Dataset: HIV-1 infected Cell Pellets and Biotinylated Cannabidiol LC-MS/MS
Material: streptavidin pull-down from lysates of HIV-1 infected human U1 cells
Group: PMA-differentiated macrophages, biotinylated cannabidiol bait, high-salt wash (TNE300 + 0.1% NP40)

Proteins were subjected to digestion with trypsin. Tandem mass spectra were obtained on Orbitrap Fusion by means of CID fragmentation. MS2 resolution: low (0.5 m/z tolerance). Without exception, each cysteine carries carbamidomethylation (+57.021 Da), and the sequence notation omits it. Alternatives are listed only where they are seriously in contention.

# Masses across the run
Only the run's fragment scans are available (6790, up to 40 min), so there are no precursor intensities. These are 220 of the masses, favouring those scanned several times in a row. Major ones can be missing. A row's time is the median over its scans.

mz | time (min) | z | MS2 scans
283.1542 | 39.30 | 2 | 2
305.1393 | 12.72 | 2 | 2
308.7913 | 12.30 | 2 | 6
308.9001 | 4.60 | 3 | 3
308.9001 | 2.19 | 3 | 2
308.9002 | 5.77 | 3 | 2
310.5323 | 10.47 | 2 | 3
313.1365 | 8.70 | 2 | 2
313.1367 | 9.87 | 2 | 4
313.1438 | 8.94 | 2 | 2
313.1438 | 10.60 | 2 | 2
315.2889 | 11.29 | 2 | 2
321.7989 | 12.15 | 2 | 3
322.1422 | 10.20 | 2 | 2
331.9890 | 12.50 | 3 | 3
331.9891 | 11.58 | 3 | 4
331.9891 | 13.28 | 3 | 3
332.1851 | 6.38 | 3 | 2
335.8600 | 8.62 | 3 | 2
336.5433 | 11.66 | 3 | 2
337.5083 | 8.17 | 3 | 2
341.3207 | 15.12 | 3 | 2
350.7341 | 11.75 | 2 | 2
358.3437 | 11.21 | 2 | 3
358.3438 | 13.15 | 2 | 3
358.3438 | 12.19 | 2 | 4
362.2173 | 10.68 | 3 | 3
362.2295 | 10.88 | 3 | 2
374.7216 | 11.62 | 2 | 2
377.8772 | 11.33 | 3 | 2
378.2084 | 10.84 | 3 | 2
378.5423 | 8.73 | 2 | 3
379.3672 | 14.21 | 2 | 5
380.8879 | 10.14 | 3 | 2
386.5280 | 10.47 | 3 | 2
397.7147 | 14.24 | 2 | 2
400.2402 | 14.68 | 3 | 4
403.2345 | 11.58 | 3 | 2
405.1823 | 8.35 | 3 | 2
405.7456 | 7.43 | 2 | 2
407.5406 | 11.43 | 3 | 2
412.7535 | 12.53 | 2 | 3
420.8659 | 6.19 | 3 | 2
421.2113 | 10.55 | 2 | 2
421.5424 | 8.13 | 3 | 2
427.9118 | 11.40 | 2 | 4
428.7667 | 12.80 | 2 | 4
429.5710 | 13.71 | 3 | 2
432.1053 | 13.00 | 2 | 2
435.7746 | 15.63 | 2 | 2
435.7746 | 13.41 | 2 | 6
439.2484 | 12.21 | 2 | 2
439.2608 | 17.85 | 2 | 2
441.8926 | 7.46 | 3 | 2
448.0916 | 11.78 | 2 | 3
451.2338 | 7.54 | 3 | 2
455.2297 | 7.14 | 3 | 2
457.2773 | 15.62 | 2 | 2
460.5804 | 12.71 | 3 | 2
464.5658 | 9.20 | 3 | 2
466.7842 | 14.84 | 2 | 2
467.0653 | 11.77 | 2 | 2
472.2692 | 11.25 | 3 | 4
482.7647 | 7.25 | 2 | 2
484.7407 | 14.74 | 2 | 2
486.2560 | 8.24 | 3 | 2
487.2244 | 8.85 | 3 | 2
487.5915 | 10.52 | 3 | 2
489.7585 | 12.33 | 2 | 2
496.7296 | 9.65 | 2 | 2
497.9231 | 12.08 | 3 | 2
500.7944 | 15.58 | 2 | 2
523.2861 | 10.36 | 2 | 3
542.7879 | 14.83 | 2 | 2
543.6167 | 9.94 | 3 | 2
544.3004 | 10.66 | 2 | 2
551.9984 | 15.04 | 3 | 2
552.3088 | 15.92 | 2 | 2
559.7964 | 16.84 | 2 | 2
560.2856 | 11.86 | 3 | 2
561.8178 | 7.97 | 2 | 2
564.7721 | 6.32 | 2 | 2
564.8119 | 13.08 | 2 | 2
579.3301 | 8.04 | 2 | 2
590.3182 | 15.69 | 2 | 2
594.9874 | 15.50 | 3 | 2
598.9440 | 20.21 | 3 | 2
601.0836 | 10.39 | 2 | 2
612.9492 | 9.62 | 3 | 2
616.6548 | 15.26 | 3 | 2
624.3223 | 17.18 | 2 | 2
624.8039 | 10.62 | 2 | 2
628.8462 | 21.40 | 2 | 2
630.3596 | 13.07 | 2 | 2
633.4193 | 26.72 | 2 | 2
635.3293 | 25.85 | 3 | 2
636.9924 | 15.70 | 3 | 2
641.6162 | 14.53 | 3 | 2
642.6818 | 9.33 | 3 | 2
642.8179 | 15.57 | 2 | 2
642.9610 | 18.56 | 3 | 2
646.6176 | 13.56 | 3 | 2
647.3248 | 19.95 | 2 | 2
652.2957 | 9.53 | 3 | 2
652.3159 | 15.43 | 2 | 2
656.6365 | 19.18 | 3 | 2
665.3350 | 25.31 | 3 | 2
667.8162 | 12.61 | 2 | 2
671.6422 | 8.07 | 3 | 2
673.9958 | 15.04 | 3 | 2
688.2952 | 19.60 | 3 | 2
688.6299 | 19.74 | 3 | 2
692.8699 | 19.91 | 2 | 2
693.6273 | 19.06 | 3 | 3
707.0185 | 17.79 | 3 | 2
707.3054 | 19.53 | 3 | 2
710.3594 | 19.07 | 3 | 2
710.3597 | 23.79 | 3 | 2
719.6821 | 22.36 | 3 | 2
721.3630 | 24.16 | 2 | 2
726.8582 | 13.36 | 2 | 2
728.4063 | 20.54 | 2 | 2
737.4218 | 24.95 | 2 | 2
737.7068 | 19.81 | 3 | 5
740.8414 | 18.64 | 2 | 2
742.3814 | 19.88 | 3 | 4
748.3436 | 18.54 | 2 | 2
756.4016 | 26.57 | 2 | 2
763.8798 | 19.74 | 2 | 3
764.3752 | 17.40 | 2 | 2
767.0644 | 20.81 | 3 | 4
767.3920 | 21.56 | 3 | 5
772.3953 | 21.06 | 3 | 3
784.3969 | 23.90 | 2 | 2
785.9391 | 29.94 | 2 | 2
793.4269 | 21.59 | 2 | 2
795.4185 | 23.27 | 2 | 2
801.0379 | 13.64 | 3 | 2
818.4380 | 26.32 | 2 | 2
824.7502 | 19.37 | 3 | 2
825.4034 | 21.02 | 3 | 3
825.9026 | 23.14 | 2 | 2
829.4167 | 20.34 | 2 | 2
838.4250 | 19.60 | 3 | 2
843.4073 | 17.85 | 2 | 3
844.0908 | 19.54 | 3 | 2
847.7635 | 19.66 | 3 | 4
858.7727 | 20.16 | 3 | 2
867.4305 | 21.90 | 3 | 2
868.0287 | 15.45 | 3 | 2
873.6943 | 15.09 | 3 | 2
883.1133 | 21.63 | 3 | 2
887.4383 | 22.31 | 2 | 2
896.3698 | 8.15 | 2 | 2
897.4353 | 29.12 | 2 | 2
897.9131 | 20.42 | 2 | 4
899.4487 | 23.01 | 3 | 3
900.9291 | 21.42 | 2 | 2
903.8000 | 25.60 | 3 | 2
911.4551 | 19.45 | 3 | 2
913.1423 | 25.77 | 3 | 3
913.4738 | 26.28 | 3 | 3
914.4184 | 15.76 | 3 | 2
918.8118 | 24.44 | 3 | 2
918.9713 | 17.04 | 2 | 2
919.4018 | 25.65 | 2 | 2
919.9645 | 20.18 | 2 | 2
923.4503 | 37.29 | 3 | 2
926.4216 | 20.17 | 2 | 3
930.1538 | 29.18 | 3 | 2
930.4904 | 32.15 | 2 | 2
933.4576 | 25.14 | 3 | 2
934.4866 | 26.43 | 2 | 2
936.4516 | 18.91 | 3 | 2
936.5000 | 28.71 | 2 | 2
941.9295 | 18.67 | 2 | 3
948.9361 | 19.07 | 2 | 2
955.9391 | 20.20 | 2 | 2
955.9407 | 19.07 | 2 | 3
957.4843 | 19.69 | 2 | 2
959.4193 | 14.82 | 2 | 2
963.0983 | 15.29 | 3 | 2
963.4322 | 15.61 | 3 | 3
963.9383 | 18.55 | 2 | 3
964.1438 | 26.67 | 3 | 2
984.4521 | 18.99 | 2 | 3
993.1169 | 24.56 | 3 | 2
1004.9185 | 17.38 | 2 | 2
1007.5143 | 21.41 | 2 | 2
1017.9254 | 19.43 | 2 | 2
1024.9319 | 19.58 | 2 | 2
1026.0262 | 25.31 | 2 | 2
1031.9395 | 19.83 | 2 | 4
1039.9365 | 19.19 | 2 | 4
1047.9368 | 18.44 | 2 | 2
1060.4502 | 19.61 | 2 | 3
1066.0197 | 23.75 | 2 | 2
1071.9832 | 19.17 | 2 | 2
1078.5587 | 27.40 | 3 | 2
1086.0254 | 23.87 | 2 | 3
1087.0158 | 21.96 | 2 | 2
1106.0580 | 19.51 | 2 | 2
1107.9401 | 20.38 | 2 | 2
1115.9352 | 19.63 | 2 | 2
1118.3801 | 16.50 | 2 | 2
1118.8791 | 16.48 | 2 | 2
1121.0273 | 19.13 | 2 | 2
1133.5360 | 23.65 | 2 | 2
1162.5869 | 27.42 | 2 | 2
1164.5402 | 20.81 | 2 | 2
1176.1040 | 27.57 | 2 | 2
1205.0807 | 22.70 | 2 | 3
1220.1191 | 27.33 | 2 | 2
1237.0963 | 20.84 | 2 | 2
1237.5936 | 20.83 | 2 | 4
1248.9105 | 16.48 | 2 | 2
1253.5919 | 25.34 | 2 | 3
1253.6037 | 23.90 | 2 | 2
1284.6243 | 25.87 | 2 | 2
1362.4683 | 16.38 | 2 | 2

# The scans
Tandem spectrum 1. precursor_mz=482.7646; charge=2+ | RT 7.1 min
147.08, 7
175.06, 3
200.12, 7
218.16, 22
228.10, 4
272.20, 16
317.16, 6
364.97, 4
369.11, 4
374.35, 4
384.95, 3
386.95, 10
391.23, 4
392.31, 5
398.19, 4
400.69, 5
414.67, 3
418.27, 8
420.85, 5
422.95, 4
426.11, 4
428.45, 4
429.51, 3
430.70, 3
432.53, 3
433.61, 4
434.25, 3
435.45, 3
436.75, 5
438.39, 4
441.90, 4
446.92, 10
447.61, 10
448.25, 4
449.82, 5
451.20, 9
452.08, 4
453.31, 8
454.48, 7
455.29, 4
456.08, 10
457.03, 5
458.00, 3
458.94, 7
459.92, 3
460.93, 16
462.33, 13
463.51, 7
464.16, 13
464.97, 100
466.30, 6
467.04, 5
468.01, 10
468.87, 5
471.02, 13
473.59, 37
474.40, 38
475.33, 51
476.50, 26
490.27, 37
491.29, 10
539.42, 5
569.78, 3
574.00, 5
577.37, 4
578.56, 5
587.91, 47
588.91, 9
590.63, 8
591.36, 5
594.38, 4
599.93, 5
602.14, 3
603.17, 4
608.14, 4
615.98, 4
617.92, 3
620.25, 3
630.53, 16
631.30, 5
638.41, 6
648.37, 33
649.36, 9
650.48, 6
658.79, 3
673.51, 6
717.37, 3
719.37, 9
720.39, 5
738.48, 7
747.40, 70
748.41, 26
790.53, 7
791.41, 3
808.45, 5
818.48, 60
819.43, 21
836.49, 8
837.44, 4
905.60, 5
Top candidate: RAFDSAVAK
Probability correct: 0.99
Source protein: MICOS complex subunit MIC60 (IMMT, Q16891)
Fragment matches:
- y1, 147.08
- y2, 218.16
- b2, 228.10
- y3, 317.16
- a4, 462.33
- precursor-H2O^2, 473.59
- y5, 475.33
- b4, 490.27
- b4 iso1, 491.29
- b5, 577.37
- b6, 648.37
- b6 iso1, 649.36
- y7-H2O or a7, 719.37
- b7, 747.40
- b7 iso1, 748.41
- y8, 808.45
- b8, 818.48
- b8 iso1, 819.43

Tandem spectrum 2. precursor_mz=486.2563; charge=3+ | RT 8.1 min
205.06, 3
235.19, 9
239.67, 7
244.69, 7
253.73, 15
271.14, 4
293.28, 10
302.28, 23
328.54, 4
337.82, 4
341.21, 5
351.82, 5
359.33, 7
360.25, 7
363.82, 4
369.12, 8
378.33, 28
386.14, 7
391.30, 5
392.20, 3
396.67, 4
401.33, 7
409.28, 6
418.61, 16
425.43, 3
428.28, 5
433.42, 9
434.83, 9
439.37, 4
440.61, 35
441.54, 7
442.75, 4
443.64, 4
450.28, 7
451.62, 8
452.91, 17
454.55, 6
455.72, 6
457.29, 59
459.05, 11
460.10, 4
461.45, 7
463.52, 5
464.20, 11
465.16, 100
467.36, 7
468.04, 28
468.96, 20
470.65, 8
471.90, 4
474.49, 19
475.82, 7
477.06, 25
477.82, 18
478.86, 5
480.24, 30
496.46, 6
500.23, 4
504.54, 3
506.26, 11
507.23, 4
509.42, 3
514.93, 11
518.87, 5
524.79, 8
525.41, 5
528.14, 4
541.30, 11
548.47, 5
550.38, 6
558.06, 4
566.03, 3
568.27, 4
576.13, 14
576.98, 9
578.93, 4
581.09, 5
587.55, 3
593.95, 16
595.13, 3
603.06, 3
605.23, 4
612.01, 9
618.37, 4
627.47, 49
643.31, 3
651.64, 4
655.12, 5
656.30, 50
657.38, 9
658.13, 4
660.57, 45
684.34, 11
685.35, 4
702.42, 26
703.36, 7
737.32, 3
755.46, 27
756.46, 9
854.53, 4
Top candidate: HPSSPPVVDTVHGK
Probability correct: 0.99
Source protein: Liver carboxylesterase 1 (CES1, P23141)
Fragment matches:
- b2, 235.19
- b5^2, 253.73
- b6^2, 302.28
- y3, 341.21
- y7^2, 378.33
- b4, 409.28
- y13^3 or y4, 440.61
- b9^2, 459.05
- b5, 506.26
- b5 iso1, 507.23
- y5, 541.30
- y12^2, 612.01
- b12^2, 627.47
- y6, 656.30
- y6 iso1, 657.38
- y13^2, 660.57
- b7-H2O, 684.34
- b7-H2O iso1, 685.35
- b7, 702.42
- b7 iso1, 703.36
- y7, 755.46
- y7 iso1, 756.46
- y8, 854.53

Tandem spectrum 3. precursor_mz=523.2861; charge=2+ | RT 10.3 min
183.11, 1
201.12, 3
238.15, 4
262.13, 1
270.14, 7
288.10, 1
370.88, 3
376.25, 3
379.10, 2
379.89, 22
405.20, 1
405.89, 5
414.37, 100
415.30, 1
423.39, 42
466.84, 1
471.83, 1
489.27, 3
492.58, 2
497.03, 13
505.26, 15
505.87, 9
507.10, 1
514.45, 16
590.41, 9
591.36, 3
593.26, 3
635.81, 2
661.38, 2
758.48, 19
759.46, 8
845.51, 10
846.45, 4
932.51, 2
Top candidate: LSSPATLNSR
Probability correct: 0.99
Source protein: Trypsin (P00761, Sus scrofa), a common contaminant
Fragment matches:
- b2-H2O, 183.11
- b2, 201.12
- b3-H2O, 270.14
- y7-H2O^2, 370.88
- y3, 376.25
- y7^2, 379.89
- y8-H2O^2, 414.37
- y8^2, 423.39
- y4, 489.27
- precursor-H2O^2, 514.45
- y5, 590.41
- y5 iso1, 591.36
- y6, 661.38
- y7, 758.48
- y7 iso1, 759.46
- y8, 845.51
- y8 iso1, 846.45

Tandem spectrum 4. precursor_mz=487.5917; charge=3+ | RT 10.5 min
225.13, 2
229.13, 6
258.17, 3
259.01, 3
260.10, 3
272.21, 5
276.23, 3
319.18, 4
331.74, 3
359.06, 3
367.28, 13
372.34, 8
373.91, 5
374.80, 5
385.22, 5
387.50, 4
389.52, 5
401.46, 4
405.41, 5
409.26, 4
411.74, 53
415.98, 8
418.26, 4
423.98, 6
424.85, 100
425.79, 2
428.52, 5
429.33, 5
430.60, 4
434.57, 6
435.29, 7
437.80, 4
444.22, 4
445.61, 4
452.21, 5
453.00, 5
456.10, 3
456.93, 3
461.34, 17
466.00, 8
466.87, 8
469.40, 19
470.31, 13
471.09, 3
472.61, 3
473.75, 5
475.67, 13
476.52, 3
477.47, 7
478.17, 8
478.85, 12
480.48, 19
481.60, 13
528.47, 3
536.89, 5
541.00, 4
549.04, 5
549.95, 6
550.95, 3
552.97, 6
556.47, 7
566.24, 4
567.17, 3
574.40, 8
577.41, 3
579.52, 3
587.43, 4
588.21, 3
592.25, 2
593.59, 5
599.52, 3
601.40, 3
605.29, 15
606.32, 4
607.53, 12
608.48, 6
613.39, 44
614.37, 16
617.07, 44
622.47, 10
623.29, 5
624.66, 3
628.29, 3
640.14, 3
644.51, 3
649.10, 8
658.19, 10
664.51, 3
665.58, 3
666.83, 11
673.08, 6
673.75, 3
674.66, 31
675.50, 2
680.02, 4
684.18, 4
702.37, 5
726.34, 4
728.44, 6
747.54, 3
Top candidate: LDLRDDKDTIEK
Probability correct: 0.98
Source protein: Ras-related C3 botulinum toxin substrate 2 (RAC2, P15153) (or a close relative)
Fragment matches:
- b2, 229.13
- y2, 276.23
- y6^2, 367.28
- y10^3, 411.74
- y7^2, 424.85
- y5, 605.29
- y5 iso1, 606.32
- b5, 613.39
- b5 iso1, 614.37
- y10^2, 617.07
- b11-H2O^2, 649.10
- b11^2, 658.19
- y11^2, 674.66
- b6, 728.44

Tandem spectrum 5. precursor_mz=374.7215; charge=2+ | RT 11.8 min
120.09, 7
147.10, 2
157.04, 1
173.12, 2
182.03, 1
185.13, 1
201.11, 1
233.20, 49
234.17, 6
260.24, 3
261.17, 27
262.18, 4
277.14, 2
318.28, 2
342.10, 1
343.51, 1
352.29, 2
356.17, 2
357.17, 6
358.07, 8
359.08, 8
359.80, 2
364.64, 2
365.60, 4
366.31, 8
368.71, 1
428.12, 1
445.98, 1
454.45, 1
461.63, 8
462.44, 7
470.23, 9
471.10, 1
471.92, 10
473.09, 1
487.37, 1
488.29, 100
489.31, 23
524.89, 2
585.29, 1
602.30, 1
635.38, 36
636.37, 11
Top candidate: FLGIGNK
Probability correct: 0.70
Source protein: Sterile alpha motif domain-containing protein 9 (SAMD9, Q5K651), if the peptide is right
Fragment matches:
- a2, 233.20
- y2 or b2, 261.17
- b5-H2O, 470.23
- b5-H2O iso1, 471.10
- y5, 488.29
- y5 iso1, 489.31

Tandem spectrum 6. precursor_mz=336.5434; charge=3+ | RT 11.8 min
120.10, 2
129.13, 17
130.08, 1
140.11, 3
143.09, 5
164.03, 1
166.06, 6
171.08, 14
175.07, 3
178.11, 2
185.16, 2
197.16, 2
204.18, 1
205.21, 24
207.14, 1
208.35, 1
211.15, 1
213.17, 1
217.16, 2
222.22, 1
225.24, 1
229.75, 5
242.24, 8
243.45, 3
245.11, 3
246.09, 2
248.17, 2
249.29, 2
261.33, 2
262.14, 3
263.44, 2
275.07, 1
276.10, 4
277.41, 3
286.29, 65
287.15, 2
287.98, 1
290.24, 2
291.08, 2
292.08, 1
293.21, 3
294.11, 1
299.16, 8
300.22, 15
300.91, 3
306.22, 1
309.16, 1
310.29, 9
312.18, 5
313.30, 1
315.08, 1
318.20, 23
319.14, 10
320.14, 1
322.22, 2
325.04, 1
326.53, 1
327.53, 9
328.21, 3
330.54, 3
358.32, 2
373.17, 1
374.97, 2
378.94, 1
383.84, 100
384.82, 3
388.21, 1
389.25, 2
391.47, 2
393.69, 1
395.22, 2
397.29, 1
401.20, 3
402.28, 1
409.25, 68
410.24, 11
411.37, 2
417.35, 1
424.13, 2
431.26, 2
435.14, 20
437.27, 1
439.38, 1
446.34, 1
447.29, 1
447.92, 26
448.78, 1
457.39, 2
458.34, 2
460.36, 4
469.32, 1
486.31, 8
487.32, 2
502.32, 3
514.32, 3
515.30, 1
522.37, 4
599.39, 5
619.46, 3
Top candidate: IKFPLPHR
Probability correct: 0.99
Source protein: Large ribosomal subunit protein eL20 (RPL18A, Q02543)
Fragment matches:
- immonium F, 120.10
- y3^2, 205.21
- b2, 242.24
- y7^3, 299.16
- b5^2, 300.22
- y5^2, 310.29
- y2, 312.18
- y6^2, 383.84
- b3, 389.25
- y3, 409.25
- y3 iso1, 410.24
- y7^2, 447.92
- b4, 486.31
- b4 iso1, 487.32
- y4, 522.37
- b5, 599.39
- y5, 619.46

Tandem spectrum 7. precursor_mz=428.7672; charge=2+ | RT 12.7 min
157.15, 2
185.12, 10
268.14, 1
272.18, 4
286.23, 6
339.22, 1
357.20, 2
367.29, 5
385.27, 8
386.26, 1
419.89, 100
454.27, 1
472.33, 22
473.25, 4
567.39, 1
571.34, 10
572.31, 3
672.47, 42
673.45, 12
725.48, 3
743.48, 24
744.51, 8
Top candidate: VTIASLPR
Probability correct: 0.75
Source protein: Inositol 1,4,5-triphosphate receptor associated 2 (IRAG2, Q12912), if the peptide is right
Fragment matches:
- y1-H2O, 157.15
- y2, 272.18
- a3, 286.23
- a4, 357.20
- y3 or b4, 385.27
- precursor-H2O^2, 419.89
- y4 or b5, 472.33
- b6-H2O, 567.39

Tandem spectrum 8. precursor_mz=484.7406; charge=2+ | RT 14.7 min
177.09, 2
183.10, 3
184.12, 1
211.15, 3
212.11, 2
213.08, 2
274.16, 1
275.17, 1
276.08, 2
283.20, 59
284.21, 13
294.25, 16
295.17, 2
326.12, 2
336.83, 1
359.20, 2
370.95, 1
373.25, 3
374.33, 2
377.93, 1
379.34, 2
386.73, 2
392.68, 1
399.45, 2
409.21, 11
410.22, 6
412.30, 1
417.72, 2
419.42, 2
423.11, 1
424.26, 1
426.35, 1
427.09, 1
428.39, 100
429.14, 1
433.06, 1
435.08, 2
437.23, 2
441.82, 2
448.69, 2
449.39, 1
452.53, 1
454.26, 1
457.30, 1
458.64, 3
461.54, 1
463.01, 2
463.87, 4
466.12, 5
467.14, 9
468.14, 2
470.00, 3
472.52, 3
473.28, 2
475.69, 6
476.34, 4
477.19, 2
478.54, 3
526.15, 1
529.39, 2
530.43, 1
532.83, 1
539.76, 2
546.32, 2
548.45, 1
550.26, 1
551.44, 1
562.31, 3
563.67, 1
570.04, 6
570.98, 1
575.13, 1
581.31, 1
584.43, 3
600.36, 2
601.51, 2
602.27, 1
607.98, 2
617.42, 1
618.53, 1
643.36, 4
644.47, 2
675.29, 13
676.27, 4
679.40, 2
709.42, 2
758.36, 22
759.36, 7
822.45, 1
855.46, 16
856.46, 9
Top candidate: LPDGYEFK
Probability correct: 0.98
Source protein: Galectin-1 (LGALS1, P09382)
Fragment matches:
- a2, 183.10
- b2, 211.15
- y2, 294.25
- y7^2, 428.39
- y5, 643.36
- y5 iso1, 644.47
- b6, 675.29
- b6 iso1, 676.27
- y6, 758.36
- y6 iso1, 759.36
- y7, 855.46
- y7 iso1, 856.46

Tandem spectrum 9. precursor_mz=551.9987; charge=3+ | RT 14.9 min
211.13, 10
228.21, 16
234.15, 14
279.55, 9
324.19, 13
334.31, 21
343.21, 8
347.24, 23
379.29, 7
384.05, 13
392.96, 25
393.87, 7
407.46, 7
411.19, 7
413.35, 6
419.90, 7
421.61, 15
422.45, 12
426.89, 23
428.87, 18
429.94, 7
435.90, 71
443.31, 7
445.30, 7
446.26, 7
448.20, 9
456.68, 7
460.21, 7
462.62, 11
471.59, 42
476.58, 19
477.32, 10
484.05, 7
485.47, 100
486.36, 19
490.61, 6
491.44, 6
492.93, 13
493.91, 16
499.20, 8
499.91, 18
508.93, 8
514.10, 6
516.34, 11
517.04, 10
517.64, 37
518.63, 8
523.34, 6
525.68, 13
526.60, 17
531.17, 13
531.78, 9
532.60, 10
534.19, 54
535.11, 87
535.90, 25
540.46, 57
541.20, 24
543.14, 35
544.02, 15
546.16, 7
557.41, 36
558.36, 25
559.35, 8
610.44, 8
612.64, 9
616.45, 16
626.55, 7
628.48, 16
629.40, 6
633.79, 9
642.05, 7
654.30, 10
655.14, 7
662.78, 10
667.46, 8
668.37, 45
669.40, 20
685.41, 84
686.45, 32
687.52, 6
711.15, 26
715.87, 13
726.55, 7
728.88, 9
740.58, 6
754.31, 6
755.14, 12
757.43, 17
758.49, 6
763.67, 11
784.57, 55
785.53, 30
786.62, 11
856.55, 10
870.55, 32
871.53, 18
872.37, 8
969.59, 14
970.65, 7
Top candidate: KKELEEIVQPIISK
Probability correct: 0.99
Source protein: Endoplasmic reticulum chaperone BiP (HSPA5, P11021)
Fragment matches:
- y2, 234.15
- y3, 347.24
- b6^2, 379.29
- y7^2, 392.96
- b7-H2O^2, 426.89
- b7^2, 435.90
- y4-NH3, 443.31
- b8^2, 485.47
- y9^2, 514.10
- b9-H2O^2 or y5-NH3, 540.46
- y5, 557.41
- b5, 628.48
- b5 iso1, 629.40
- y6-H2O, 667.46
- y6, 685.41
- y6 iso1, 686.45
- b12^2, 711.15
- b6, 757.43
- b6 iso1, 758.49
- y13^2, 763.67
- y7, 784.57
- y7 iso1, 785.53
- b7, 870.55
- b7 iso1, 871.53
- b8, 969.59
- b8 iso1, 970.65

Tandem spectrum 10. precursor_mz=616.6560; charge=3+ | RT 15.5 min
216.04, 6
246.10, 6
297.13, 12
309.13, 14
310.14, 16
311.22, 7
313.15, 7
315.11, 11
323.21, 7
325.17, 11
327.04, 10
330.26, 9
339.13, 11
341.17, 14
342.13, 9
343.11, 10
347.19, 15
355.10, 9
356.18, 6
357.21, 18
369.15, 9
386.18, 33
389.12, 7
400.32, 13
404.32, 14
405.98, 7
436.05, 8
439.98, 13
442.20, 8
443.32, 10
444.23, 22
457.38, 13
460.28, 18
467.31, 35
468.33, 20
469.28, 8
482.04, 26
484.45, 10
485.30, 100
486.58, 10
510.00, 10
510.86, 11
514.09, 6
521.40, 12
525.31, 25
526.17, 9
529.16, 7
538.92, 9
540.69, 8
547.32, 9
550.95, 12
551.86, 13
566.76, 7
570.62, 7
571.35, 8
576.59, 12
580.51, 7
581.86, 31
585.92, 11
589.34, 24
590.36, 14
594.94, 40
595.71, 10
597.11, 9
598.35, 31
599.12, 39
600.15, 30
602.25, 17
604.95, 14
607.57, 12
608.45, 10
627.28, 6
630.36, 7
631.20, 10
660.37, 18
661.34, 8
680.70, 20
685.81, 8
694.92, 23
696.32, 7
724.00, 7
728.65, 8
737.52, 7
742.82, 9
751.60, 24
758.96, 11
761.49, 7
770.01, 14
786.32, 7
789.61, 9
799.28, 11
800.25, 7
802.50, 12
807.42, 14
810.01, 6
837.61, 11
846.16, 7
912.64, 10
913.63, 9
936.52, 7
Top candidate: KTQEQLALEM[Oxidation]AELTAR
Probability correct: 0.99
Source protein: Moesin (MSN, P26038)
Fragment matches:
- y2, 246.10
- a3 or y3-NH3, 330.26
- y3, 347.19
- b7^2, 400.32
- y4-H2O, 442.20
- y4, 460.28
- b9^2, 521.40
- y9^2, 525.31
- y5, 589.34
- b10^2, 594.94
- b5-NH3, 598.35
- b11^2, 630.36
- y6, 660.37
- y6 iso1, 661.34
- b12^2, 694.92
- b13^2, 751.60
- b7, 799.28
- b7 iso1, 800.25
- y7, 807.42
- y14^2, 810.01
- b15^2, 837.61
- b8, 912.64
- y8, 936.52

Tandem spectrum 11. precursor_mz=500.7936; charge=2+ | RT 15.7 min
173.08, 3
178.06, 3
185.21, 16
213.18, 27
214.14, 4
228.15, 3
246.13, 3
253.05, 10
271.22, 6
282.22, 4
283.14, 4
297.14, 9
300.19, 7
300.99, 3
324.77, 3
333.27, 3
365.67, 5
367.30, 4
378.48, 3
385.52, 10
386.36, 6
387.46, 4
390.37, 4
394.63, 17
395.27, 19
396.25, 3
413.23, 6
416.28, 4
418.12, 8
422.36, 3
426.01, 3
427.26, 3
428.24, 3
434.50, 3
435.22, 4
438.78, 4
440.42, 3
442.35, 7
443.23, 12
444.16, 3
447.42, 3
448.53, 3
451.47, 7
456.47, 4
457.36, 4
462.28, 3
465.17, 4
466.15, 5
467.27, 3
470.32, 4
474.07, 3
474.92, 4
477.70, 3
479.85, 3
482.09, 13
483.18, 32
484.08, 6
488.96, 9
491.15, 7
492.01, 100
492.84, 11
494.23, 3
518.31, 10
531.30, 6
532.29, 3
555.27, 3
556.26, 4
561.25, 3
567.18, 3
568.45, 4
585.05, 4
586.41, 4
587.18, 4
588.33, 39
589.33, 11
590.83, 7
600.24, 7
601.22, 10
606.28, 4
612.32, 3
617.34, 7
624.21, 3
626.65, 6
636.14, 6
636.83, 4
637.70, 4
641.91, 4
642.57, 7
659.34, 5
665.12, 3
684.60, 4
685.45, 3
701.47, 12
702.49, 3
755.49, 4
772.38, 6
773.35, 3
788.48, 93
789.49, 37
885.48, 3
Top candidate: VLSIGDGIAR
Probability correct: 0.99
Source protein: ATP synthase F(1) complex subunit alpha, mitochondrial (ATP5F1A, P25705)
Fragment matches:
- a2, 185.21
- b2, 213.18
- y2-H2O, 228.15
- y2, 246.13
- b3-H2O, 282.22
- b3, 300.19
- y8^2, 394.63
- b4-H2O, 395.27
- b4-H2O iso1, 396.25
- b4, 413.23
- y4, 416.28
- b5, 470.32
- precursor-H2O^2, 492.01
- y5, 531.30
- y6, 588.33
- y6 iso1, 589.33
- y7, 701.47
- y7 iso1, 702.49
- b8, 755.49
- y8, 788.48
- y8 iso1, 789.49

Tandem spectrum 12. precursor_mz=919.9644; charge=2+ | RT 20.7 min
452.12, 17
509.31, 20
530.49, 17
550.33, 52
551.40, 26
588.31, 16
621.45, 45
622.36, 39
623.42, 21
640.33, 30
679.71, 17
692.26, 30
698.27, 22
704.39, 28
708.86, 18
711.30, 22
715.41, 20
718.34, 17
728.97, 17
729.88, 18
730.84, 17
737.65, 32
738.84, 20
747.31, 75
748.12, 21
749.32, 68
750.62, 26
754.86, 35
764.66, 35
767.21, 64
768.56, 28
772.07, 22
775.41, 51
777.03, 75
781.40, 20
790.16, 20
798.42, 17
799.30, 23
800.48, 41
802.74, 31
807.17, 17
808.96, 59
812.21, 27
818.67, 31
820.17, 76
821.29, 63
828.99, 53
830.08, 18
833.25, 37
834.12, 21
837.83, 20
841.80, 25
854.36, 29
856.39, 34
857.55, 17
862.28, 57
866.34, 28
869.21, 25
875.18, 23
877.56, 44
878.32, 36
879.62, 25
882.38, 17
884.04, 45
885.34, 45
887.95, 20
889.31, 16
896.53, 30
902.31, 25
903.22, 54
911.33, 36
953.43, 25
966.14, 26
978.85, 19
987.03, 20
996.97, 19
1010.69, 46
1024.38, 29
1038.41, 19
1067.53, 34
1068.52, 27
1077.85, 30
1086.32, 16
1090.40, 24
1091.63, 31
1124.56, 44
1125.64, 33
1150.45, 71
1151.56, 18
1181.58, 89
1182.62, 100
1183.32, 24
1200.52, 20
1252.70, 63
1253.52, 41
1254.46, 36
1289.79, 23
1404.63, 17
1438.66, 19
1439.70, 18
Top candidate: SISISVAGGGGGFGAAGGFGGR
Probability correct: 0.99
Source protein: Keratin, type II cytoskeletal 2 epidermal (KRT2, P35908) (or a close relative), a common contaminant
Fragment matches:
- y6, 550.33
- y7, 621.45
- b7-H2O, 640.33
- y8, 692.26
- b8, 715.41
- y9, 749.32
- y20^2, 820.17
- y10, 896.53
- precursor-H2O^2, 911.33
- y11, 953.43
- y12, 1010.69
- y13, 1067.53
- y13 iso1, 1068.52
- y14, 1124.56
- y14 iso1, 1125.64
- y15, 1181.58
- y16, 1252.70
- y16 iso1, 1253.52
- b16, 1289.79
- y18, 1438.66
- y18 iso1, 1439.70

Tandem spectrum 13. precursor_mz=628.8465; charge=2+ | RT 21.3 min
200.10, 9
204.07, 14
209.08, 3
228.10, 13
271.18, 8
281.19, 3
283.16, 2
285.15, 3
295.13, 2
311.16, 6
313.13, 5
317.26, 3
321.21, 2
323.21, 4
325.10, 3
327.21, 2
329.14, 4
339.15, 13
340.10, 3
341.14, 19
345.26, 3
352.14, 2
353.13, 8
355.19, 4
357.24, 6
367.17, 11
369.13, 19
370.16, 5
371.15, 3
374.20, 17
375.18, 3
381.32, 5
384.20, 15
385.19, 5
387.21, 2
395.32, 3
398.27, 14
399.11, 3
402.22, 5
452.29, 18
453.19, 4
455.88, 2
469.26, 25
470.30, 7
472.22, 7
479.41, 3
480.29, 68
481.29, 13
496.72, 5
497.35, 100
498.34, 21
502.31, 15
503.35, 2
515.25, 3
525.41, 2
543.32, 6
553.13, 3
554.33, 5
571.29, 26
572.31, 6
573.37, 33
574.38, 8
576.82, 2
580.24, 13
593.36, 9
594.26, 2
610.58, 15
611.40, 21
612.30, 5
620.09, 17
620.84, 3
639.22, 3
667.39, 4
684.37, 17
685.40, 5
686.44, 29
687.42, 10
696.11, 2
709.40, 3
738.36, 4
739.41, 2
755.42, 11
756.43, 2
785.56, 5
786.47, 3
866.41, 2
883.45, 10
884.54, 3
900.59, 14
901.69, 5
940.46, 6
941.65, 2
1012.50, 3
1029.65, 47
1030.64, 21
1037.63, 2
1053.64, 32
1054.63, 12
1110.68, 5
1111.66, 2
Top candidate: NIEDVIAQGIGK
Probability correct: 0.99
Source protein: Large ribosomal subunit protein P2 (RPLP2, P05387)
Fragment matches:
- a2, 200.10
- y2, 204.07
- b2, 228.10
- y3, 317.26
- a3, 329.14
- b3-H2O, 339.15
- y4, 374.20
- y4 iso1, 375.18
- b4, 472.22
- y5, 502.31
- y5 iso1, 503.35
- a5, 543.32
- b5-H2O, 553.13
- b5-NH3, 554.33
- b5, 571.29
- b5 iso1, 572.31
- y6, 573.37
- y6 iso1, 574.38
- precursor-H2O^2, 620.09
- b6-NH3, 667.39
- b6, 684.37
- b6 iso1, 685.40
- y7, 686.44
- y7 iso1, 687.42
- b7-NH3, 738.36
- b7, 755.42
- b7 iso1, 756.43
- y8, 785.56
- y8 iso1, 786.47
- b8-NH3, 866.41
- b8, 883.45
- b8 iso1, 884.54
- y9, 900.59
- y9 iso1, 901.69
- b9, 940.46
- b9 iso1, 941.65
- y10-NH3, 1012.50
- y10, 1029.65
- y10 iso1, 1030.64
- b10, 1053.64
- b10 iso1, 1054.63
- b11, 1110.68
- b11 iso1, 1111.66

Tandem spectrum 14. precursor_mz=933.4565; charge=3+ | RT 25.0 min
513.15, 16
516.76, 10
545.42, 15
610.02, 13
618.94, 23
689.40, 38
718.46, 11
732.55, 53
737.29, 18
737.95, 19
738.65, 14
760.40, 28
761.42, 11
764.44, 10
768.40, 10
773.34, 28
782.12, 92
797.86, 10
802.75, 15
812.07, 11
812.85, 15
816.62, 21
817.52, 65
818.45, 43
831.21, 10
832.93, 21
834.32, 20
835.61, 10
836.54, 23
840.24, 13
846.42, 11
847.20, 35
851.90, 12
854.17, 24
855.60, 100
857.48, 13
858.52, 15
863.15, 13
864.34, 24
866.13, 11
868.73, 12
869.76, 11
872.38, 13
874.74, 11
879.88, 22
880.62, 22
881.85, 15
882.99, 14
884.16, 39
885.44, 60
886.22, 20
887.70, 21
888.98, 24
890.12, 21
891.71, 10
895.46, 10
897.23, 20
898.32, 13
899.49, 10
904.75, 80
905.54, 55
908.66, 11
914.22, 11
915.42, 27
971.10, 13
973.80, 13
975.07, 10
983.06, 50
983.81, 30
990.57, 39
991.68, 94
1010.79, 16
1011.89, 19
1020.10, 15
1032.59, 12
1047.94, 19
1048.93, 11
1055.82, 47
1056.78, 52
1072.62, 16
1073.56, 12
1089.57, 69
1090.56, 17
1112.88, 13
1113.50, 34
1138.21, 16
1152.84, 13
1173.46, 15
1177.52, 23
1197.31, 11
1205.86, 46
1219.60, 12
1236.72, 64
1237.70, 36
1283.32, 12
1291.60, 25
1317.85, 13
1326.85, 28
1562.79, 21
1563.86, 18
Top candidate: SGPFGQIFRPDNFVFGQSGAGNNWAK
Probability correct: 0.99
Source protein: Tubulin beta chain (TUBB, P07437) (or a close relative)
Fragment matches:
- y11^2, 545.42
- y6, 689.40
- b13^2, 732.55
- y7, 760.40
- y7 iso1, 761.42
- b14^2, 782.12
- y8, 817.52
- y8 iso1, 818.45
- b15^2, 855.60
- b16^2, 884.16
- y24^3, 885.44
- y25^3 or y17^2, 904.75
- y18^2, 983.06
- b9, 990.57
- b18^2, 991.68
- b19^2, 1020.10
- y10, 1032.59
- b20^2, 1055.82
- y19^2, 1056.78
- y11, 1089.57
- y11 iso1, 1090.56
- y20^2, 1113.50
- y22^2, 1205.86
- y12-NH3, 1219.60
- y12, 1236.72
- y12 iso1, 1237.70
- b25^2, 1326.85
- b14, 1562.79
- b14 iso1, 1563.86

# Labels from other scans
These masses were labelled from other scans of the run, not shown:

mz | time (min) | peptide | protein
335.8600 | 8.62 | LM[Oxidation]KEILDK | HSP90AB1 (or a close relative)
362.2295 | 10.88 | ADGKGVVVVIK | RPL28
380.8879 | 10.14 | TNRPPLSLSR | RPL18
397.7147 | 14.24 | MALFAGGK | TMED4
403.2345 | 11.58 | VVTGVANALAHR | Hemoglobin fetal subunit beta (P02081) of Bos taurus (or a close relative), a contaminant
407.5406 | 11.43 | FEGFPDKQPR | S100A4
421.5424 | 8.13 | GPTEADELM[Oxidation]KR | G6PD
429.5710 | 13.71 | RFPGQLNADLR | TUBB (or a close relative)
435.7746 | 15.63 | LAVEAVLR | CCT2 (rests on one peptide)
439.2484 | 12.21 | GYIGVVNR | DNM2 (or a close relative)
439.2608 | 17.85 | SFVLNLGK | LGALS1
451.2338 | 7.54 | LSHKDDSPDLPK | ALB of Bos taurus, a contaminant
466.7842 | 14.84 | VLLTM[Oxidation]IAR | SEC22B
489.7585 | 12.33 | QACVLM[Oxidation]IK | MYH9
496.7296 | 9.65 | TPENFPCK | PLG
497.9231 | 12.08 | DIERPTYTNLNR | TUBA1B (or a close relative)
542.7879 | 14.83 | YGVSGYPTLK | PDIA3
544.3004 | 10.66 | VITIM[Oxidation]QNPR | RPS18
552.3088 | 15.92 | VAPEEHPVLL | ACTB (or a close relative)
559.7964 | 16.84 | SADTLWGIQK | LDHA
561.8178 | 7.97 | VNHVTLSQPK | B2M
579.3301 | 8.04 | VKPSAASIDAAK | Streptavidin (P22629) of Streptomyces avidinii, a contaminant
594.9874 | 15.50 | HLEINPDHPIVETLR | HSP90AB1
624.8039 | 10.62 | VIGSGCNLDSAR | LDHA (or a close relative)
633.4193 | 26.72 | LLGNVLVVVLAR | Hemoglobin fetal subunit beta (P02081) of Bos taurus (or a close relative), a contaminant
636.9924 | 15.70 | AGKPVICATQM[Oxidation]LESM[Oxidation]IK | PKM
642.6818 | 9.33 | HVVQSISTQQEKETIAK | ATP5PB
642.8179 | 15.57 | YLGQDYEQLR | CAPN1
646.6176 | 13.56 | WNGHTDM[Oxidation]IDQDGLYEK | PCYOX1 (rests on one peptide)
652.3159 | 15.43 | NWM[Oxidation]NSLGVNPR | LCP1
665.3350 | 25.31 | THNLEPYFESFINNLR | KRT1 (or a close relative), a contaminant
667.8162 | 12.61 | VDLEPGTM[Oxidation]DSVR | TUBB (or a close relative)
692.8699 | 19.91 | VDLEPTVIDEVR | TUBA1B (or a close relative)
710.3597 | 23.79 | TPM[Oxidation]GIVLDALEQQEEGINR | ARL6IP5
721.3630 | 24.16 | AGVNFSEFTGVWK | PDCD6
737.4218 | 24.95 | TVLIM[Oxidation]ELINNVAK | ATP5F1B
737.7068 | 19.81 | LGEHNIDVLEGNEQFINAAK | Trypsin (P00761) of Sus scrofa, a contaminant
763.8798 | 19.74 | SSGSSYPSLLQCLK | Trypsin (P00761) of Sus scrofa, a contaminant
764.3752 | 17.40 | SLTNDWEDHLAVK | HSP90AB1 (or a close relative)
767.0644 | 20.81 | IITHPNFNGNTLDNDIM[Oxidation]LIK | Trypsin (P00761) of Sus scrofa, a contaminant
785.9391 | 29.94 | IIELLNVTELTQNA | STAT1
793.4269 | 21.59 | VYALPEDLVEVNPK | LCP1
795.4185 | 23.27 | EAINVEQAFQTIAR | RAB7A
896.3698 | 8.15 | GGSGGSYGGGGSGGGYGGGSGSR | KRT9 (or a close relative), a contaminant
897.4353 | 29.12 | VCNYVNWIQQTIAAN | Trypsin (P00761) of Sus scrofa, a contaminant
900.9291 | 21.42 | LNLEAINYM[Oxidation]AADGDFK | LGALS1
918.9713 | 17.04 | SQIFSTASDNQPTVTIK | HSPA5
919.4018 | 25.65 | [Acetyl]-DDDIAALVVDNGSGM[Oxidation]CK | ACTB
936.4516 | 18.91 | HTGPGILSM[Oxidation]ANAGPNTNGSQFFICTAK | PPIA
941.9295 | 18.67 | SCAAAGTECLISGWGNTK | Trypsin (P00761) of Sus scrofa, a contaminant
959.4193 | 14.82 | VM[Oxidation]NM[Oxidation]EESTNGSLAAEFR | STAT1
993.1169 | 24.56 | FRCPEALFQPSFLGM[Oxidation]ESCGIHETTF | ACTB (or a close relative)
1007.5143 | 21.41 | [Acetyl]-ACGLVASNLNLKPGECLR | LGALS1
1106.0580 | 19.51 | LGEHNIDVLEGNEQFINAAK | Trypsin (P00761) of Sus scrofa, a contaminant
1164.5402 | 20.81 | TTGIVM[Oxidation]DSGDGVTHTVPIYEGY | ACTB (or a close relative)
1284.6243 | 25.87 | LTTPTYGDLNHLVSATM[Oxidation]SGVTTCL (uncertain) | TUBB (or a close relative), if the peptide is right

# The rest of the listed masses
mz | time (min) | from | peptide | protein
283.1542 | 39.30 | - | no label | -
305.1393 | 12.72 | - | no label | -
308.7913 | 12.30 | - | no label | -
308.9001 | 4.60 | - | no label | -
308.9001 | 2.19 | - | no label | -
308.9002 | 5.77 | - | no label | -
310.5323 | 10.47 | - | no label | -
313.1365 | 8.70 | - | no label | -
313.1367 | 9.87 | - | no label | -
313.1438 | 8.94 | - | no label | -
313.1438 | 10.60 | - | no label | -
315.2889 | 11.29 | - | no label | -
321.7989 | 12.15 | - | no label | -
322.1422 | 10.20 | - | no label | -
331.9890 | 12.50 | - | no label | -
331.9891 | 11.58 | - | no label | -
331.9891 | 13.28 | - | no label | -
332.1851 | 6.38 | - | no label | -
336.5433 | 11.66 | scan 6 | IKFPLPHR | RPL18A
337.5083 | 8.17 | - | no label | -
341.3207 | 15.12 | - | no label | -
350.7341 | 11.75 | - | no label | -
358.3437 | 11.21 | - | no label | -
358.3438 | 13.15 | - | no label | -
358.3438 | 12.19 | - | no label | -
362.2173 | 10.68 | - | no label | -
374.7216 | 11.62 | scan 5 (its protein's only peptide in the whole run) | FLGIGNK (uncertain) | SAMD9, if the peptide is right (rests on one peptide)
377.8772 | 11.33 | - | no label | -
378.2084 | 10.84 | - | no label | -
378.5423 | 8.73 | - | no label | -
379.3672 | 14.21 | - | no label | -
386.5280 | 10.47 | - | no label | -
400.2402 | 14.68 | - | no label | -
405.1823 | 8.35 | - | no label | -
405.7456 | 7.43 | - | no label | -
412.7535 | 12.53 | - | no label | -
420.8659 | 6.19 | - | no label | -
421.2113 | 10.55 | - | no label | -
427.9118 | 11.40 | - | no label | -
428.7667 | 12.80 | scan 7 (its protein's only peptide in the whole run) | VTIASLPR (uncertain) | IRAG2, if the peptide is right (rests on one peptide)
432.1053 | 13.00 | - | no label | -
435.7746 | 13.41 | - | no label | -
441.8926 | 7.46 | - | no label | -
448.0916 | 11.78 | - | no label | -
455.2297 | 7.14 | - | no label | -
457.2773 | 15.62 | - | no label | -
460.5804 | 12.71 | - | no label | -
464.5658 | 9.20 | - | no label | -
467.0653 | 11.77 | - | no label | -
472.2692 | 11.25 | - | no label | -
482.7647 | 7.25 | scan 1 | RAFDSAVAK | IMMT
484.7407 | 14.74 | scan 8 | LPDGYEFK | LGALS1
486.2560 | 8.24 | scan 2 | HPSSPPVVDTVHGK | CES1
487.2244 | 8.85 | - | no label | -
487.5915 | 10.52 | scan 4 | LDLRDDKDTIEK | RAC2 (or a close relative)
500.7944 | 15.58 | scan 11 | VLSIGDGIAR | ATP5F1A
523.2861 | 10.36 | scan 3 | LSSPATLNSR | Trypsin (P00761) of Sus scrofa, a contaminant
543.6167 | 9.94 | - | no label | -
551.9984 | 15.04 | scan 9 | KKELEEIVQPIISK | HSPA5
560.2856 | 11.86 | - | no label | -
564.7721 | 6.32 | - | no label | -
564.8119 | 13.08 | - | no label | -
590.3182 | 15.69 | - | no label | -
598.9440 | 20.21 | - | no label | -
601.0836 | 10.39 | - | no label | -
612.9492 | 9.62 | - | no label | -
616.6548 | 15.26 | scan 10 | KTQEQLALEM[Oxidation]AELTAR | MSN
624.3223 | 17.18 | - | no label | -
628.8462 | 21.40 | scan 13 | NIEDVIAQGIGK | RPLP2
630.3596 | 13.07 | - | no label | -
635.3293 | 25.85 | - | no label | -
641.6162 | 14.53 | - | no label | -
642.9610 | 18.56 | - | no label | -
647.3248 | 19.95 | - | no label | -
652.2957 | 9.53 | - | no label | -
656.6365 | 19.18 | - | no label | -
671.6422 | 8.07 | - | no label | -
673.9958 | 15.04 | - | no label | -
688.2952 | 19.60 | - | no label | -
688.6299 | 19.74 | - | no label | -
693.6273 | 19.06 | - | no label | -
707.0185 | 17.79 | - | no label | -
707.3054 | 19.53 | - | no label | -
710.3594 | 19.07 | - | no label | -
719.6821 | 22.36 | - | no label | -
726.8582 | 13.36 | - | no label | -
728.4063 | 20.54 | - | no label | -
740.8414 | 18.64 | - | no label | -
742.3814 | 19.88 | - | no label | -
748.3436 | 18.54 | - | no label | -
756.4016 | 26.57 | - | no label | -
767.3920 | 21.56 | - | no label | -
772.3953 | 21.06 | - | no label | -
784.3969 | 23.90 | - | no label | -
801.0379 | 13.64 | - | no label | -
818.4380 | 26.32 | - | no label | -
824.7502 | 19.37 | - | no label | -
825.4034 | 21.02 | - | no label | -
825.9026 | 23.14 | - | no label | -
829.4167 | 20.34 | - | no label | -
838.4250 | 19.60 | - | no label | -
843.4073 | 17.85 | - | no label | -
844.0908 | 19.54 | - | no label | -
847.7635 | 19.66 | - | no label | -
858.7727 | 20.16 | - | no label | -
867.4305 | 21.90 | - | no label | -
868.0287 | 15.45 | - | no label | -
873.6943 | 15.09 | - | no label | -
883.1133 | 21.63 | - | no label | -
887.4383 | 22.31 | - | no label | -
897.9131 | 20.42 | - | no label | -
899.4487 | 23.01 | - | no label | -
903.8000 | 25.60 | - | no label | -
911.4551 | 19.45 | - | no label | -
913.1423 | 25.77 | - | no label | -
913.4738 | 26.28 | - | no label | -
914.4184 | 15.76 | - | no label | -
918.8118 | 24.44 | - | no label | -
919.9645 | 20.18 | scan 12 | SISISVAGGGGGFGAAGGFGGR | KRT2 (or a close relative), a contaminant
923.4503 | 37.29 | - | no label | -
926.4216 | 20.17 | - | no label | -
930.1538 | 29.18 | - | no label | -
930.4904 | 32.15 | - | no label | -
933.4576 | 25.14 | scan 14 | SGPFGQIFRPDNFVFGQSGAGNNWAK | TUBB (or a close relative)
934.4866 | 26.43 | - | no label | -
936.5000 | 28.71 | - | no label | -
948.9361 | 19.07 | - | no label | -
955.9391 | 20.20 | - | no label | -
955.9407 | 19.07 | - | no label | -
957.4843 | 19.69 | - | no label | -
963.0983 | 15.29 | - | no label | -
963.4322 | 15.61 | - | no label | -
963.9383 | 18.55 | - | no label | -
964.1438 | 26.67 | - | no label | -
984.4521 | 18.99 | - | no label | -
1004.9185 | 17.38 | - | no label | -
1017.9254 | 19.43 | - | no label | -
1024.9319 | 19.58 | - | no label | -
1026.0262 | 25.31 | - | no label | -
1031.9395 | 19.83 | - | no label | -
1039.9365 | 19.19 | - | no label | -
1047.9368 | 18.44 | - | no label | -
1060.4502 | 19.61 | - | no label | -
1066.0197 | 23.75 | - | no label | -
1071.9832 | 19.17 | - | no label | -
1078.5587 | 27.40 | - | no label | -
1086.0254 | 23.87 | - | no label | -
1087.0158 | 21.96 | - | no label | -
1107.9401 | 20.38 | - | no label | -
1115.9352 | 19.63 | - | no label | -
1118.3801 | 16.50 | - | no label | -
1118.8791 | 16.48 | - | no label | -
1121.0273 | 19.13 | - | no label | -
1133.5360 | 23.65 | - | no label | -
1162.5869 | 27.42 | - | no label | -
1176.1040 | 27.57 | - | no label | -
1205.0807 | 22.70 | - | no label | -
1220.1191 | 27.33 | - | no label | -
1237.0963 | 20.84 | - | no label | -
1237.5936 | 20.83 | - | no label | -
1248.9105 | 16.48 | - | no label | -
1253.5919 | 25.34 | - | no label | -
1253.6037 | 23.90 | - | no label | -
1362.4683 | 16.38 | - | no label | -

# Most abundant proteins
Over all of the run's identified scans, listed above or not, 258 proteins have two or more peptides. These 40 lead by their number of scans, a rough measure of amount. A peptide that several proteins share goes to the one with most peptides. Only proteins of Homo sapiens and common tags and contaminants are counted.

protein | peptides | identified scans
Actin, cytoplasmic 1 (ACTB, P60709) | 45 | 67
Tubulin beta chain (TUBB, P07437) | 45 | 52
Myosin-9 (MYH9, P35579) | 41 | 49
Trypsin (P00761, Sus scrofa), a common contaminant | 11 | 38
Endoplasmic reticulum chaperone BiP (HSPA5, P11021) | 26 | 34
Tubulin alpha-1B chain (TUBA1B, P68363) (or a close relative) | 23 | 28
MICOS complex subunit MIC60 (IMMT, Q16891) | 23 | 25
Sulfide:quinone oxidoreductase, mitochondrial (SQOR, Q9Y6N5) | 21 | 25
Plastin-2 (LCP1, P13796) | 18 | 23
Albumin (ALB, P02769, Bos taurus), a common contaminant | 21 | 22
L-lactate dehydrogenase A chain (LDHA, P00338) | 17 | 21
Heat shock protein HSP 90-beta (HSP90AB1, P08238) | 16 | 21
Galectin-1 (LGALS1, P09382) | 12 | 21
ATP synthase F(1) complex subunit alpha, mitochondrial (ATP5F1A, P25705) | 19 | 20
Keratin, type II cytoskeletal 1 (KRT1, P04264), a common contaminant | 18 | 20
Protein disulfide-isomerase A3 (PDIA3, P30101) | 16 | 20
Heat shock cognate 71 kDa protein (HSPA8, P11142) | 16 | 20
Liver carboxylesterase 1 (CES1, P23141) | 18 | 19
Signal transducer and activator of transcription 1-alpha/beta (STAT1, P42224) | 17 | 18
Integrin alpha-M (ITGAM, P11215) | 13 | 15
Coatomer subunit alpha (COPA, P53621) | 14 | 14
60 kDa heat shock protein, mitochondrial (HSPD1, P10809) | 13 | 14
MICOS complex subunit MIC19 (CHCHD3, Q9NX63) | 11 | 14
Cytochrome c oxidase subunit 5A, mitochondrial (COX5A, P20674) | 9 | 14
Elongation factor 1-alpha 1 (EEF1A1, P68104) (or a close relative) | 9 | 14
Gelsolin (GSN, P06396) | 13 | 13
Keratin, type I cytoskeletal 10 (KRT10, P13645), a common contaminant | 12 | 13
Keratin, type I cytoskeletal 9 (KRT9, P35527), a common contaminant | 11 | 13
Hemoglobin fetal subunit beta (P02081, Bos taurus), a common contaminant | 10 | 13
Peptidyl-prolyl cis-trans isomerase A (PPIA, P62937) | 7 | 13
Protein disulfide-isomerase (P4HB, P07237) | 11 | 12
Large ribosomal subunit protein uL4 (RPL4, P36578) | 10 | 12
Cytochrome c oxidase subunit 5B, mitochondrial (COX5B, P10606) | 8 | 12
Myosin light polypeptide 6 (MYL6, P60660) | 8 | 12
Protein S100-A4 (S100A4, P26447) | 8 | 12
Stress-70 protein, mitochondrial (HSPA9, P38646) | 11 | 11
Ras-related C3 botulinum toxin substrate 2 (RAC2, P15153) | 11 | 11
Profilin-1 (PFN1, P07737) | 10 | 11
Streptavidin (P22629, Streptomyces avidinii), a common contaminant | 9 | 11
Endoplasmin (HSP90B1, P14625) | 10 | 10